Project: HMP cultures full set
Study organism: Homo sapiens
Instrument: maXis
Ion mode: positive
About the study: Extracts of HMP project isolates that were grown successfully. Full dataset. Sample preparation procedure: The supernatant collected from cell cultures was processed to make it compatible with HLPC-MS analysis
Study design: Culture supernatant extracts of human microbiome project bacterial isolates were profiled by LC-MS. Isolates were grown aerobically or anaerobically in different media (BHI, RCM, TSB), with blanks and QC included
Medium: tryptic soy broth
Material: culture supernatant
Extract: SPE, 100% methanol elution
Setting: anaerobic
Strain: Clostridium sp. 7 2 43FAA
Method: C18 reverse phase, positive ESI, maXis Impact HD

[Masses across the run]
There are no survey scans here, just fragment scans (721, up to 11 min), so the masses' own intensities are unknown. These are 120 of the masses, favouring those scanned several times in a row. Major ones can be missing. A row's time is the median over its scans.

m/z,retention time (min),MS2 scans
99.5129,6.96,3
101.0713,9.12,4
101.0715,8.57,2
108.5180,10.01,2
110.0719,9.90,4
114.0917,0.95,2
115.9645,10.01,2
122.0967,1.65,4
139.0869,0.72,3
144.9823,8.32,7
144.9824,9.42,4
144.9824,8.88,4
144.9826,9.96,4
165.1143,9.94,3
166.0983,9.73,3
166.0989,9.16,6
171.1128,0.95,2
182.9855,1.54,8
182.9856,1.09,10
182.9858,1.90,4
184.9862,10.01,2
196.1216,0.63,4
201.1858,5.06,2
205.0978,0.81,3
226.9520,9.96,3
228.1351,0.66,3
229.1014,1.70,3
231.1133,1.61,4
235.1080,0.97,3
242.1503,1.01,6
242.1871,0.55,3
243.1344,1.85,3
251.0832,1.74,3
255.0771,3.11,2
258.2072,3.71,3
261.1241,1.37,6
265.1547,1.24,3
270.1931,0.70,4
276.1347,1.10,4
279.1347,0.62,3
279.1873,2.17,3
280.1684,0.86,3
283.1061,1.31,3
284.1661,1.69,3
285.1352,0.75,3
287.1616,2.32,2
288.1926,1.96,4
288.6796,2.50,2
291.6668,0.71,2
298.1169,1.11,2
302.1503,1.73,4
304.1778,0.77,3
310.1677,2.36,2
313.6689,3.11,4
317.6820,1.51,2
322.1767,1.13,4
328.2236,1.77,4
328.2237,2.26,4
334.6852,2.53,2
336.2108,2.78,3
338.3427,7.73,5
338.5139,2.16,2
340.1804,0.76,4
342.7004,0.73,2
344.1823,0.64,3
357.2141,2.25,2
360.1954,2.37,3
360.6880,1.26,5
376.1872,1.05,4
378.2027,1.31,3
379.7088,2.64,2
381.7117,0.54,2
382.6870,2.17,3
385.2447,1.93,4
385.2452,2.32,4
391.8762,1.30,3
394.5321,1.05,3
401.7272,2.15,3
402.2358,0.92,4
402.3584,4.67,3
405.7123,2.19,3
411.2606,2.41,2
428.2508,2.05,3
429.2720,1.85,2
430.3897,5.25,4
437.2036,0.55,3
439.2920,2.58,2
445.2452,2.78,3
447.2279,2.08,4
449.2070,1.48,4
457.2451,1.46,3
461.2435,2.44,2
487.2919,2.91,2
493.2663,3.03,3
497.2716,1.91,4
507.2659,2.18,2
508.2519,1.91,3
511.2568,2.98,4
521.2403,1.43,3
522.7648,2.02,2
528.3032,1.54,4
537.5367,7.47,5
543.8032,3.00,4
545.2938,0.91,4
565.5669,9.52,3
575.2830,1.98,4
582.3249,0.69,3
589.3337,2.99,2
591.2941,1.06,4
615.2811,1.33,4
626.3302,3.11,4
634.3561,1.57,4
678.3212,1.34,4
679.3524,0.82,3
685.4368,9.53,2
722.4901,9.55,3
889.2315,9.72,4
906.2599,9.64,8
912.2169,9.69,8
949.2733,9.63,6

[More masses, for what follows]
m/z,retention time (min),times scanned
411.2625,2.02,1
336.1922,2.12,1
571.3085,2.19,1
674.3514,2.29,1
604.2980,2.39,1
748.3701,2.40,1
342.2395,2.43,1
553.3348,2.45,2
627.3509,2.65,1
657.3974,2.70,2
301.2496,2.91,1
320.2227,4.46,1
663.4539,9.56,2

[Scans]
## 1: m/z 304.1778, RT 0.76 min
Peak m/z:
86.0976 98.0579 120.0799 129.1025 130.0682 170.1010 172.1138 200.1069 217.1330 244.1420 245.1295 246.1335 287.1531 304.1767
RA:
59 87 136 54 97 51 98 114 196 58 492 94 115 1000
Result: Likely N=C(N)NCCCC1NC(=O)C(Cc2ccccc2)NC1=O or a close isomer (C15H21N5O2, [M+H]+). Confidence 0.75.
Annotated peaks:
- 120.0799 = C8H10N+ (loss of C7H12N4O2)
- 129.1025 = C6H13N2O+ (loss of C9H9N3O)
- 200.1069 = C13H14NO+ (loss of C2H8N4O)
- 217.1330 = C13H17N2O+ (loss of C2H5N3O)
- 244.1420 = C14H18N3O+ (loss of CH4N2O)
- 245.1295 = C14H17N2O2+ (loss of CH5N3)
- 304.1767 = precursor

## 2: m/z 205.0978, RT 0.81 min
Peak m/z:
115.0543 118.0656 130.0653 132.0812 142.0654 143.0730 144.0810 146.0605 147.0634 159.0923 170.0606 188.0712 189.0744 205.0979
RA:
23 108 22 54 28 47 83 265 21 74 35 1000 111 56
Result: [M+H]+, C11H12N2O2, C(c1c[nH]c2ccccc12)C(N)C(=O)O, Tryptophan [level 2] Could also be O=C(O)CNCc1c[nH]c2ccccc12.
Annotated peaks:
- 115.0543 = C9H7+ (loss of C2H6N2O2)
- 118.0656 = C8H8N+ (loss of C3H5NO2)
- 130.0653 = C9H8N+ (loss of C2H5NO2)
- 132.0812 = C9H10N+ (loss of C2H3NO2)
- 142.0654 = C10H8N+ (loss of CH5NO2)
- 144.0810 = C10H10N+ (loss of CH3NO2)
- 146.0605 = C9H8NO+ (loss of C2H5NO)
- 159.0923 = C10H11N2+ (loss of CH2O2)
- 170.0606 = C11H8NO+ (loss of H2O + NH3)
- 188.0712 = C11H10NO2+ (loss of NH3)
- 205.0979 = precursor

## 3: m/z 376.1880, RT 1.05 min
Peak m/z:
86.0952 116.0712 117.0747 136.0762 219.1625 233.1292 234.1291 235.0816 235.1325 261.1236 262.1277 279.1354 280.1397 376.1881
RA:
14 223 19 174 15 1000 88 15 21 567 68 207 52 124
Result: Likely Pro-Tyr-Pro, O=C(NC(Cc1ccc(O)cc1)C(=O)N1CCCC1C(=O)O)C1CCCN1 or a close isomer (C19H25N3O5, [M+H]+). Confidence 0.74.
Annotated peaks:
- 116.0712 = C5H10NO2+
- 136.0762 = C8H10NO+
- 233.1292 = C13H17N2O2+ (loss of C6H9NO3)
- 261.1236 = C14H17N2O3+ (loss of C5H9NO2)
- 279.1354 = C17H17N3O+•
- 376.1881 = precursor

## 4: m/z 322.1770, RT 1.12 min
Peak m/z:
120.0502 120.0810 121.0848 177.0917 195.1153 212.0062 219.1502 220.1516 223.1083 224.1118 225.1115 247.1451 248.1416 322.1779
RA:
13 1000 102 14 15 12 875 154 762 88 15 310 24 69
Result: Likely Val-Phe-Gly, CC(C)C(N)C(=O)NC(Cc1ccccc1)C(=O)NCC(=O)O or a close isomer (C16H23N3O4, [M+H]+). Confidence 0.79. Class: Polypeptides.
Annotated peaks:
- 120.0810 = C8H10N+
- 219.1502 = C13H19N2O+ (loss of C3H5NO3)
- 223.1083 = C11H15N2O3+ (loss of C5H9NO)
- 247.1451 = C14H19N2O2+ (loss of C2H5NO2)
- 322.1779 = precursor

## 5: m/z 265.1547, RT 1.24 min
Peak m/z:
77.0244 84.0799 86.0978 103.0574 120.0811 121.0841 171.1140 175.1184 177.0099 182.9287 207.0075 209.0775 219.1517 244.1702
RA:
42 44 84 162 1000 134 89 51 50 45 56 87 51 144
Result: Tentatively Phenylalanylvaline, CC(C)C(NC(=O)C(N)Cc1ccccc1)C(=O)O or a related isomer (C14H20N2O3, [M+H]+). Confidence 0.58. Class: Carboxylic acids and derivatives.
Ranked candidates for C14H20N2O3 [M+H]+:
- Phenylalanylvaline, CC(C)C(NC(=O)C(N)Cc1ccccc1)C(=O)O (0.15)
- something else (0.85)
Annotated peaks:
- 84.0799 = C5H10N+ (loss of C9H11NO3)
- 120.0811 = C8H10N+ (loss of C6H11NO3)

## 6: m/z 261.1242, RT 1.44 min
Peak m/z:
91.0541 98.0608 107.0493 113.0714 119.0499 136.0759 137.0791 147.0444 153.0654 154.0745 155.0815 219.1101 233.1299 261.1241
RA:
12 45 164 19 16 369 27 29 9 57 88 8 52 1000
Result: Level 3: C14H16N2O3 | [M+H]+ | cyclo(tyrosyl-prolyl) or isomer | C1(=O)C(Cc2ccc(O)cc2)N=C(O)C2CCCN12.
Annotated peaks:
- 91.0541 = C7H7+ (loss of C7H10N2O3)
- 98.0608 = C5H8NO+ (loss of C9H9NO2)
- 107.0493 = C7H7O+ (loss of C7H10N2O2)
- 113.0714 = C5H9N2O+ (loss of C9H8O2)
- 119.0499 = C8H7O+ (loss of C6H10N2O2)
- 136.0759 = C8H10NO+ (loss of C6H7NO2)
- 147.0444 = C9H7O2+ (loss of C5H10N2O)
- 153.0654 = C7H9N2O2+ (loss of C7H8O)
- 154.0745 = C7H10N2O2+•
- 155.0815 = C7H11N2O2+ (loss of C7H6O)
- 261.1241 = precursor

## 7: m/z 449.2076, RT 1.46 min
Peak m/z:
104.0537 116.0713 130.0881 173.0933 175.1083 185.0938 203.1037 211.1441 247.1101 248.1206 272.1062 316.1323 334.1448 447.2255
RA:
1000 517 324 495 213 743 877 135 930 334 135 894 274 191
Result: Likely CSCCC(NC(=O)C(NC(=O)C(N)C(C)O)C(C)O)C(=O)N1CCCC1C(=O)O or a close isomer (C18H32N4O7S, [M+H]+). Confidence 0.75.
Annotated peaks:
- 104.0537 = C4H10NS+
- 116.0713 = C5H10NO2+
- 173.0933 = C10H11N3+•
- 175.1083 = C7H15N2O3+
- 185.0938 = C11H11N3+•
- 203.1037 = C11H13N3O+•
- 211.1441 = C11H19N2O2+
- 247.1101 = C10H19N2O3S+
- 248.1206 = C15H20OS+•
- 272.1062 = C11H18N3O3S+ (loss of C7H15NO4)
- 316.1323 = C13H22N3O4S+ (loss of C5H11NO3)

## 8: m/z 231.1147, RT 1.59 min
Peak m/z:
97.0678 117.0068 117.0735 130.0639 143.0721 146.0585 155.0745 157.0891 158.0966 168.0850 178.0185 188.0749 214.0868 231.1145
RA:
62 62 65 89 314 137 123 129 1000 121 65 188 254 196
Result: Tentative: Tetrahydroharman-3-carboxylic acid (C13H14N2O2, [M+H]+), CC1NC(C(=O)O)Cc2c1[nH]c1ccccc21, or a close isomer. (Alkaloids and derivatives / Harmala alkaloids).
Annotated peaks:
- 130.0639 = C9H8N+ (loss of C4H7NO2)
- 143.0721 = C10H9N+•
- 146.0585 = C9H8NO+ (loss of C4H7NO)
- 157.0891 = C11H11N+•
- 158.0966 = C11H12N+ (loss of C2H3NO2)
- 214.0868 = C13H12NO2+ (loss of NH3)
- 231.1145 = precursor

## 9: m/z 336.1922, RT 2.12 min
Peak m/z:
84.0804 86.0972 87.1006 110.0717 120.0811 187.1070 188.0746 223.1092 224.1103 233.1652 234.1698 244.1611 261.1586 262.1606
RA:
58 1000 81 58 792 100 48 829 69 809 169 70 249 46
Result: Tentatively Leu-Phe-Gly, CC(C)CC(N)C(=O)NC(Cc1ccccc1)C(=O)NCC(=O)O or a related isomer (C17H25N3O4, [M+H]+). Confidence 0.52. Class: Polypeptides.
Ranked candidates for C17H25N3O4 [M+H]+:
- Leu-Phe-Gly, CC(C)CC(N)C(=O)NC(Cc1ccccc1)C(=O)NCC(=O)O (0.38)
- Ile-Phe-Gly, CCC(C)C(N)C(=O)NC(Cc1ccccc1)C(=O)NCC(=O)O (0.07)
- something else (0.55)
Annotated peaks:
- 84.0804 = C5H10N+
- 86.0972 = C5H12N+
- 110.0717 = C5H8N3+
- 120.0811 = C8H10N+
- 187.1070 = C8H15N2O3+ (loss of C9H11NO)
- 223.1092 = C14H13N3+•
- 233.1652 = C14H21N2O+ (loss of C3H5NO3)
- 261.1586 = C15H21N2O2+ (loss of C2H5NO2)

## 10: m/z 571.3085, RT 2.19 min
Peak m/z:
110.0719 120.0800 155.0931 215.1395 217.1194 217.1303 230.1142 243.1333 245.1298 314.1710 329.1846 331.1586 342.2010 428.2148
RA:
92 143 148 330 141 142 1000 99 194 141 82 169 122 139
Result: Tentatively CCC(C)C(NC(=O)C(N)CCC(=O)O)C(=O)NC(C(=O)N1CCCC1C(=O)NC(CC(N)=O)C(=O)O)C(C)C or a related isomer (C25H42N6O9, [M+H]+). Confidence 0.51.
Ranked candidates for C25H42N6O9 [M+H]+:
- CCC(C)C(NC(=O)C(N)CCC(=O)O)C(=O)NC(C(=O)N1CCCC1C(=O)NC(CC(N)=O)C(=O)O)C(C)C (0.13)
- something else (0.87)
Annotated peaks:
- 110.0719 = C5H8N3+
- 120.0800 = C8H10N+
- 155.0931 = C6H11N4O+
- 215.1395 = C10H19N2O3+
- 217.1194 = C10H13N6+
- 245.1298 = C19H17+
- 314.1710 = C14H24N3O5+
- 329.1846 = C19H25N2O3+
- 342.2010 = C16H28N3O5+

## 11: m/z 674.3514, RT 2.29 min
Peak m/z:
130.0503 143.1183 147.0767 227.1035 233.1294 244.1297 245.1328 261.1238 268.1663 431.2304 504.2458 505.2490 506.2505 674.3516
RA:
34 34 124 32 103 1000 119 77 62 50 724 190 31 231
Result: Tentatively CC(N)C(=O)NC(C(=O)N1CCCC1C(=O)NC(Cc1ccc(O)cc1)C(=O)N1CCCC1C(=O)NC(CCC(N)=O)C(=O)O)C(C)C or a related isomer (C32H47N7O9, [M+H]+). Confidence 0.51.
Annotated peaks:
- 147.0767 = C5H11N2O3+
- 233.1294 = C13H17N2O2+
- 261.1238 = C14H17N2O3+
- 674.3516 = precursor

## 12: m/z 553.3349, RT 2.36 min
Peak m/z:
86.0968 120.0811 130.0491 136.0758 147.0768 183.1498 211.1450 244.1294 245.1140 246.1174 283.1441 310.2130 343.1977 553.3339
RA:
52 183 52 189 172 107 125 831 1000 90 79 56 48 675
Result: Tentatively CC(C)CC(N)C(=O)N1CCCC1C(=O)NC(C(=O)N1CCCC1C(=O)NC(CCC(N)=O)C(=O)O)C(C)C or a related isomer (C26H44N6O7, [M+H]+). Confidence 0.58.
Annotated peaks:
- 86.0968 = C5H12N+
- 120.0811 = C8H10N+
- 130.0491 = C5H8NO3+
- 136.0758 = C8H10NO+
- 147.0768 = C5H11N2O3+
- 183.1498 = C10H19N2O+
- 211.1450 = C11H19N2O2+
- 244.1294 = C10H18N3O4+
- 283.1441 = C17H19N2O2+
- 343.1977 = C15H27N4O5+
- 553.3339 = precursor

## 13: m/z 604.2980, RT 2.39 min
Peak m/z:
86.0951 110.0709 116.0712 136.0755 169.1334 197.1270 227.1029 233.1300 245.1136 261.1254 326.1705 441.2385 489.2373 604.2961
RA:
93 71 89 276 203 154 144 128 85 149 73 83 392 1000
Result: Tentatively beta-casochemotide-1, CC(C)C(NC(=O)C1CCCN1C(=O)C(N)Cc1ccc(O)cc1)C(=O)NC(CCC(=O)O)C(=O)N1CCCC1C(=O)O or a related isomer (C29H41N5O9, [M+H]+). Confidence 0.69. Class: Polypeptides.
Annotated peaks:
- 86.0951 = C5H12N+
- 110.0709 = C5H8N3+
- 116.0712 = C5H10NO2+
- 136.0755 = C8H10NO+
- 169.1334 = C9H17N2O+
- 197.1270 = C10H17N2O2+
- 227.1029 = C10H15N2O4+
- 233.1300 = C18H17+
- 245.1136 = C10H17N2O5+
- 326.1705 = C15H24N3O5+
- 441.2385 = C25H33N2O5+ (loss of C4H9N3O4)
- 604.2961 = precursor

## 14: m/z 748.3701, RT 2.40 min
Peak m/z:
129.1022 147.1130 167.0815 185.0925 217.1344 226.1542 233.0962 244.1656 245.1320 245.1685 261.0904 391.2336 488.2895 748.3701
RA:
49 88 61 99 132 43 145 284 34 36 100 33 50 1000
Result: Likely CSCCC(NC(=O)C(N)CCC(=O)O)C(=O)N1CCCC1C(=O)NC(Cc1ccccc1)C(=O)N1CCCC1C(=O)NC(CCCCN)C(=O)O or a close isomer (C35H53N7O9S, [M+H]+). Confidence 0.75. Class: Polypeptides.
Annotated peaks:
- 129.1022 = C6H13N2O+
- 147.1130 = C6H15N2O2+
- 167.0815 = C8H11N2O2+
- 185.0925 = C8H13N2O3+
- 226.1542 = C11H20N3O2+
- 244.1656 = C11H22N3O3+
- 748.3701 = precursor

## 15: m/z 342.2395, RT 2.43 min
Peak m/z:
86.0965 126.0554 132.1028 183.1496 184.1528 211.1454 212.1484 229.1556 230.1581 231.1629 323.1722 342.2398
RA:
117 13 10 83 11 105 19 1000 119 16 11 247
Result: [M+H]+, C17H31N3O4, CCC(C)C(N)C(=O)N1CCCC1C(=O)NC(C(=O)O)C(C)CC, diprotin A [level 2] No standard was run, so an isomer is possible. Class: Organic acids and derivatives > Carboxylic acids and derivatives.
Annotated peaks:
- 86.0965 = C5H12N+
- 126.0554 = C6H8NO2+
- 183.1496 = C10H19N2O+ (loss of C7H13NO3)
- 229.1556 = C11H21N2O3+ (loss of C6H11NO)
- 342.2398 = precursor

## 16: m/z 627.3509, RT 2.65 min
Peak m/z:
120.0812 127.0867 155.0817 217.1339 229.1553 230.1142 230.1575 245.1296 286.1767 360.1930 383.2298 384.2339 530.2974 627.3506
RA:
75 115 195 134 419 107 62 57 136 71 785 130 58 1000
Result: Likely Isoleucine, L-prolyl-phenylalanyl-prolylglycyl-prolyl-, CCC(C)C(NC(=O)C1CCCN1C(=O)CNC(=O)C1CCCN1C(=O)C(Cc1ccccc1)NC(=O)C1CCCN1)C(=O)O or a close isomer (C32H46N6O7, [M+H]+). Confidence 0.70. Class: Polypeptides.
Annotated peaks:
- 120.0812 = C8H10N+
- 127.0867 = C6H11N2O+
- 155.0817 = C7H11N2O2+
- 217.1339 = C13H17N2O+
- 229.1553 = C11H21N2O3+
- 245.1296 = C14H17N2O2+
- 530.2974 = C27H40N5O6+ (loss of C5H7NO)
- 627.3506 = precursor

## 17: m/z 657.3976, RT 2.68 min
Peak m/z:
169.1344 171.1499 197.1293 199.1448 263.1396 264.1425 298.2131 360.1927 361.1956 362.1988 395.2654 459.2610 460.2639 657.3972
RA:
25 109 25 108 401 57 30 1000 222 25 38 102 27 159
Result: Likely CC(C)C(N)C(=O)NC(C(=O)NC(C(=O)N1CCCC1C(=O)N1CCCC1C(=O)NC(Cc1ccccc1)C(=O)O)C(C)C)C(C)C or a close isomer (C34H52N6O7, [M+H]+). Confidence 0.72.
Annotated peaks:
- 171.1499 = C9H19N2O+
- 199.1448 = C10H19N2O2+
- 263.1396 = C14H19N2O3+
- 459.2610 = C24H35N4O5+ (loss of C10H18N2O2)
- 657.3972 = precursor

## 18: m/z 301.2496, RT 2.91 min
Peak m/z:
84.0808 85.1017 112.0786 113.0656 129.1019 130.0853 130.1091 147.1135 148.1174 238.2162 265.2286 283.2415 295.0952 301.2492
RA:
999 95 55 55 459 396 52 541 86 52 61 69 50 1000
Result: Tentative: Lys-C10:0 (C16H32N2O3, [M+H]+), C(N)CCCC(NC(=O)CCCCCCCCC)C(=O)O, or a close isomer. The spectrum does not separate it from C10:0 N-Acyl Lysine (CCCCCCCCCC(=O)NCCCCC(N)C(=O)O).
Annotated peaks:
- 84.0808 = C5H10N+
- 85.1017 = C6H13+
- 129.1019 = C6H13N2O+ (loss of C10H20O2)
- 130.0853 = C6H12NO2+ (loss of C10H21NO)
- 147.1135 = C6H15N2O2+ (loss of C10H18O)
- 238.2162 = C15H28NO+ (loss of CH5NO2)
- 265.2286 = C16H29N2O+ (loss of 2 H2O)
- 301.2492 = precursor

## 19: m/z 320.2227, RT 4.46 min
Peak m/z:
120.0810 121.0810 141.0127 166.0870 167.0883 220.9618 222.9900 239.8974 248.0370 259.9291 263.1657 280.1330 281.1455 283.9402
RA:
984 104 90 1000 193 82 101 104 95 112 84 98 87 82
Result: Likely Phe-C10:0, CCCCCCCCCC(=O)NC(Cc1ccccc1)C(=O)O or a close isomer (C19H29NO3, [M+H]+). Confidence 0.75. Class: Carboxylic acids and derivatives.
Ranked candidates for C19H29NO3 [M+H]+:
- Phe-C10:0, CCCCCCCCCC(=O)NC(Cc1ccccc1)C(=O)O (0.43)
- 2-(3,7-dimethyloctanoylamino)-3-phenylpropanoic acid, CC(C)CCCC(C)CC(=O)NC(Cc1ccccc1)C(=O)O (0.04)
- something else (0.53)
Annotated peaks:
- 120.0810 = C8H10N+
- 166.0870 = C9H12NO2+ (loss of C10H18O)

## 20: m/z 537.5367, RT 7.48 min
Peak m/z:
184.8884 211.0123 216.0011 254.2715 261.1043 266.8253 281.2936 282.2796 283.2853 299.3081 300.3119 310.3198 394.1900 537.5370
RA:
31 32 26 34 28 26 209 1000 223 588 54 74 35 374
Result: Tentatively N-[2-(hexadecanoylamino)ethyl]hexadecanamide, CCCCCCCCCCCCCCCC(=O)NCCNC(=O)CCCCCCCCCCCCCCC or a related isomer (C34H68N2O2, [M+H]+). Confidence 0.65. Class: Fatty Acyls.
Annotated peaks:
- 281.2936 = C18H37N2+
- 282.2796 = C18H36NO+
- 537.5370 = precursor

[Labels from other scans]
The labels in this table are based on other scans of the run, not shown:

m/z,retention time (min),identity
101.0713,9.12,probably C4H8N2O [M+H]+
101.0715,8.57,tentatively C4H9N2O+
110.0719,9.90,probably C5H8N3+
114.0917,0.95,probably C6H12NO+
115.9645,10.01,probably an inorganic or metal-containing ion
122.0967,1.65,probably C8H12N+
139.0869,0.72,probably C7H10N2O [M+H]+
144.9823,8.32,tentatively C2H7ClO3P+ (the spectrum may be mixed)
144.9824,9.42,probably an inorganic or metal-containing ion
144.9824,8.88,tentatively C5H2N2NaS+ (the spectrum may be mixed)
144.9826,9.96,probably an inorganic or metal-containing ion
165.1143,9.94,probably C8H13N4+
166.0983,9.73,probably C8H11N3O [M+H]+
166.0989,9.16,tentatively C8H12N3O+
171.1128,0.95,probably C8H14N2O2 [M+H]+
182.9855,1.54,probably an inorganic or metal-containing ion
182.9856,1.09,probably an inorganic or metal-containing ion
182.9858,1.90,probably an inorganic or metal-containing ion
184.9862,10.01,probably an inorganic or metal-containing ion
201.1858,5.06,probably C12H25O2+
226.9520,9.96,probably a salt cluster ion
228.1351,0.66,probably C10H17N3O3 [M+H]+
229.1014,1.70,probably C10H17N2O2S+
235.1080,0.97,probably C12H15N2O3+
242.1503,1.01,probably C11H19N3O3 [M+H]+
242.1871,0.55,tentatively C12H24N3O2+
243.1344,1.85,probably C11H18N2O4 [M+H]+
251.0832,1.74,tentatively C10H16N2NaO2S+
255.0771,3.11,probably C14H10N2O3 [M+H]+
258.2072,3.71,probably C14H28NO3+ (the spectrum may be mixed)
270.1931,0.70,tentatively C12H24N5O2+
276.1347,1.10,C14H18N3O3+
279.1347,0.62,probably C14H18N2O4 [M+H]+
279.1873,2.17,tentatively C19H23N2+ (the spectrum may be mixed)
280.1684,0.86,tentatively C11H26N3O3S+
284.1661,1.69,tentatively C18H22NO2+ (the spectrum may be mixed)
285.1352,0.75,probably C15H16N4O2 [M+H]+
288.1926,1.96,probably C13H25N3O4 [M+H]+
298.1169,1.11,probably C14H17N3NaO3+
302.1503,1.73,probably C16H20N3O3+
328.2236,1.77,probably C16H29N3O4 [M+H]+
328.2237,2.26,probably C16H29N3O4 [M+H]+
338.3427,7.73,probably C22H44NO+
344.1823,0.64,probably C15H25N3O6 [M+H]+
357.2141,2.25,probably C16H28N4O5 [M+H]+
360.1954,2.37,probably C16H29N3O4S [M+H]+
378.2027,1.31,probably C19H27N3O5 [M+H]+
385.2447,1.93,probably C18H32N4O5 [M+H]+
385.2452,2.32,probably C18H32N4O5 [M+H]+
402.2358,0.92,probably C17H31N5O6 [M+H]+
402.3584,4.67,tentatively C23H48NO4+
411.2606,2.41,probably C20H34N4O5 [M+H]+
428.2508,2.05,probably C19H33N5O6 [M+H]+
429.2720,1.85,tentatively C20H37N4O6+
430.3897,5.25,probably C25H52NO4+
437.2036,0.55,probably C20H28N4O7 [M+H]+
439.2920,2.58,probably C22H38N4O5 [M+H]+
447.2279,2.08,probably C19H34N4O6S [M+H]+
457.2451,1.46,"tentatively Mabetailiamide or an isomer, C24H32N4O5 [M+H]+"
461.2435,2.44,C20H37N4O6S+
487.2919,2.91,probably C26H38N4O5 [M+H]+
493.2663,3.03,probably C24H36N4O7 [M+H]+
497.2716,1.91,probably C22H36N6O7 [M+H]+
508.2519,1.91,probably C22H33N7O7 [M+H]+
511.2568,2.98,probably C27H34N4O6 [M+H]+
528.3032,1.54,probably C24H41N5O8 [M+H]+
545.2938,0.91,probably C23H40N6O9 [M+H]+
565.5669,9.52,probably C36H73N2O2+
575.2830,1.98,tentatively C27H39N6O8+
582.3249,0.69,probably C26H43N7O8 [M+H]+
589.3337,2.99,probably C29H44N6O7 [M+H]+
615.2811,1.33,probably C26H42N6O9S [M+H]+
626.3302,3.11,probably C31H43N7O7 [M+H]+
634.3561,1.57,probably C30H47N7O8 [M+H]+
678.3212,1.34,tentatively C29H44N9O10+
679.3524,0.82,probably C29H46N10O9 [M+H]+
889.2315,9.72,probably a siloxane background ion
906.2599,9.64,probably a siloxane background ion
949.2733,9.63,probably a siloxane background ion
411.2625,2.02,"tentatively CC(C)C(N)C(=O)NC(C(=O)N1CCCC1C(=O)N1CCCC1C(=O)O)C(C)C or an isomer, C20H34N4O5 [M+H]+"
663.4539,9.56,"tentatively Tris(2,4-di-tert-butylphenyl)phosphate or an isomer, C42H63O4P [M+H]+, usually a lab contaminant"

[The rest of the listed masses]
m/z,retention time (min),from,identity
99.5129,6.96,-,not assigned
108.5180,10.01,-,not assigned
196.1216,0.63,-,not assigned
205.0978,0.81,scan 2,"putatively Tryptophan or an isomer, C11H12N2O2 [M+H]+"
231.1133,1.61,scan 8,"tentatively Tetrahydroharman-3-carboxylic acid or an isomer, C13H14N2O2 [M+H]+"
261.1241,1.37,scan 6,"tentatively cyclo(tyrosyl-prolyl) or an isomer, C14H16N2O3 [M+H]+"
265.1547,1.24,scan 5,"tentatively Phenylalanylvaline or an isomer, C14H20N2O3 [M+H]+"
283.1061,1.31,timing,probably [M+Na]+ of the molecule that gives 261.1241 (tentatively cyclo(tyrosyl-prolyl) or an isomer)
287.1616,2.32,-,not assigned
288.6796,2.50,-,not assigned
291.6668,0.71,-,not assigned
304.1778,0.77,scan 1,"likely N=C(N)NCCCC1NC(=O)C(Cc2ccccc2)NC1=O or an isomer, C15H21N5O2 [M+H]+"
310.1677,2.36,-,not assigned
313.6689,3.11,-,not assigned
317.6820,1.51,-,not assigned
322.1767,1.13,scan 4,"likely Val-Phe-Gly or an isomer, C16H23N3O4 [M+H]+"
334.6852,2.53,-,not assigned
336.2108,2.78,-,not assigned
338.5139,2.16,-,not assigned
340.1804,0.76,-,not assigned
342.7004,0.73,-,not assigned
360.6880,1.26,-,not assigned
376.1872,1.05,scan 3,"likely Pro-Tyr-Pro or an isomer, C19H25N3O5 [M+H]+"
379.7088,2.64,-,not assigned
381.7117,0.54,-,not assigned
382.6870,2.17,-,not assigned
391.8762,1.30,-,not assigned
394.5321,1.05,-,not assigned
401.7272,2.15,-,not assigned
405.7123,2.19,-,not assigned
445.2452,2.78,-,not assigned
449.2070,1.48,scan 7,"likely CSCCC(NC(=O)C(NC(=O)C(N)C(C)O)C(C)O)C(=O)N1CCCC1C(=O)O or an isomer, C18H32N4O7S [M+H]+"
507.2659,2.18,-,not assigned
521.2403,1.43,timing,probably [2M+H]+ of the molecule that gives 261.1241 (tentatively cyclo(tyrosyl-prolyl) or an isomer)
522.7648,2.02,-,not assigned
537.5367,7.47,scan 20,"tentatively N-[2-(hexadecanoylamino)ethyl]hexadecanamide or an isomer, C34H68N2O2 [M+H]+, usually a lab contaminant"
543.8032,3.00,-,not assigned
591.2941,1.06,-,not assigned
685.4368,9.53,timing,"probably [M+Na]+ of the molecule that gives 663.4539 (tentatively Tris(2,4-di-tert-butylphenyl)phosphate or an isomer), usually a lab contaminant"
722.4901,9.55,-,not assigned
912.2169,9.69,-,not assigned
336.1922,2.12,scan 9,"tentatively Leu-Phe-Gly or an isomer, C17H25N3O4 [M+H]+"
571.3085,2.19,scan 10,"tentatively CCC(C)C(NC(=O)C(N)CCC(=O)O)C(=O)NC(C(=O)N1CCCC1C(=O)NC(CC(N)=O)C(=O)O)C(C)C or an isomer, C25H42N6O9 [M+H]+"
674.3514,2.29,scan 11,"tentatively CC(N)C(=O)NC(C(=O)N1CCCC1C(=O)NC(Cc1ccc(O)cc1)C(=O)N1CCCC1C(=O)NC(CCC(N)=O)C(=O)O)C(C)C or an isomer, C32H47N7O9 [M+H]+"
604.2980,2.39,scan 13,"tentatively beta-casochemotide-1 or an isomer, C29H41N5O9 [M+H]+"
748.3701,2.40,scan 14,"likely CSCCC(NC(=O)C(N)CCC(=O)O)C(=O)N1CCCC1C(=O)NC(Cc1ccccc1)C(=O)N1CCCC1C(=O)NC(CCCCN)C(=O)O or an isomer, C35H53N7O9S [M+H]+"
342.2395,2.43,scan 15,"putatively diprotin A or an isomer, C17H31N3O4 [M+H]+"
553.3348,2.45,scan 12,"tentatively CC(C)CC(N)C(=O)N1CCCC1C(=O)NC(C(=O)N1CCCC1C(=O)NC(CCC(N)=O)C(=O)O)C(C)C or an isomer, C26H44N6O7 [M+H]+"
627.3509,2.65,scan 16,"likely Isoleucine, L-prolyl-phenylalanyl-prolylglycyl-prolyl- or an isomer, C32H46N6O7 [M+H]+"
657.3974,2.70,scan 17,"likely CC(C)C(N)C(=O)NC(C(=O)NC(C(=O)N1CCCC1C(=O)N1CCCC1C(=O)NC(Cc1ccccc1)C(=O)O)C(C)C)C(C)C or an isomer, C34H52N6O7 [M+H]+"
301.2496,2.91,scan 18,"tentatively Lys-C10:0 or an isomer, C16H32N2O3 [M+H]+"
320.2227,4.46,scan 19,"likely Phe-C10:0 or an isomer, C19H29NO3 [M+H]+"

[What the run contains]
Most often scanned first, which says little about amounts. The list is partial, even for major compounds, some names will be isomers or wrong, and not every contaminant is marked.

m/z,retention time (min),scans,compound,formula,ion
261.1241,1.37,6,tentatively cyclo(tyrosyl-prolyl) or an isomer,C14H16N2O3,[M+H]+
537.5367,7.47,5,"tentatively N-[2-(hexadecanoylamino)ethyl]hexadecanamide or an isomer, usually a lab contaminant",C34H68N2O2,[M+H]+
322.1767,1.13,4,likely Val-Phe-Gly or an isomer,C16H23N3O4,[M+H]+
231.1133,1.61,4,tentatively Tetrahydroharman-3-carboxylic acid or an isomer,C13H14N2O2,[M+H]+
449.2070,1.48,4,likely CSCCC(NC(=O)C(NC(=O)C(N)C(C)O)C(C)O)C(=O)N1CCCC1C(=O)O or an isomer,C18H32N4O7S,[M+H]+
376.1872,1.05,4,likely Pro-Tyr-Pro or an isomer,C19H25N3O5,[M+H]+
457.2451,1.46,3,tentatively Mabetailiamide or an isomer,C24H32N4O5,[M+H]+
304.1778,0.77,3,likely N=C(N)NCCCC1NC(=O)C(Cc2ccccc2)NC1=O or an isomer,C15H21N5O2,[M+H]+
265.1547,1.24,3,tentatively Phenylalanylvaline or an isomer,C14H20N2O3,[M+H]+
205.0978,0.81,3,putatively Tryptophan or an isomer,C11H12N2O2,[M+H]+
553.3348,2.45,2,tentatively CC(C)CC(N)C(=O)N1CCCC1C(=O)NC(C(=O)N1CCCC1C(=O)NC(CCC(N)=O)C(=O)O)C(C)C or an isomer,C26H44N6O7,[M+H]+
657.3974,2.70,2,likely CC(C)C(N)C(=O)NC(C(=O)NC(C(=O)N1CCCC1C(=O)N1CCCC1C(=O)NC(Cc1ccccc1)C(=O)O)C(C)C)C(C)C or an isomer,C34H52N6O7,[M+H]+
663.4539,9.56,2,"tentatively Tris(2,4-di-tert-butylphenyl)phosphate or an isomer, usually a lab contaminant",C42H63O4P,[M+H]+
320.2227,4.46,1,likely Phe-C10:0 or an isomer,C19H29NO3,[M+H]+
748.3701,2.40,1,likely CSCCC(NC(=O)C(N)CCC(=O)O)C(=O)N1CCCC1C(=O)NC(Cc1ccccc1)C(=O)N1CCCC1C(=O)NC(CCCCN)C(=O)O or an isomer,C35H53N7O9S,[M+H]+
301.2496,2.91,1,tentatively Lys-C10:0 or an isomer,C16H32N2O3,[M+H]+
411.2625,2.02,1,tentatively CC(C)C(N)C(=O)NC(C(=O)N1CCCC1C(=O)N1CCCC1C(=O)O)C(C)C or an isomer,C20H34N4O5,[M+H]+
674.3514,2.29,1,tentatively CC(N)C(=O)NC(C(=O)N1CCCC1C(=O)NC(Cc1ccc(O)cc1)C(=O)N1CCCC1C(=O)NC(CCC(N)=O)C(=O)O)C(C)C or an isomer,C32H47N7O9,[M+H]+
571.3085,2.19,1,tentatively CCC(C)C(NC(=O)C(N)CCC(=O)O)C(=O)NC(C(=O)N1CCCC1C(=O)NC(CC(N)=O)C(=O)O)C(C)C or an isomer,C25H42N6O9,[M+H]+
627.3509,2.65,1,"likely Isoleucine, L-prolyl-phenylalanyl-prolylglycyl-prolyl- or an isomer",C32H46N6O7,[M+H]+
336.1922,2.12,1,tentatively Leu-Phe-Gly or an isomer,C17H25N3O4,[M+H]+
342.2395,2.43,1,putatively diprotin A or an isomer,C17H31N3O4,[M+H]+
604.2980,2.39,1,tentatively beta-casochemotide-1 or an isomer,C29H41N5O9,[M+H]+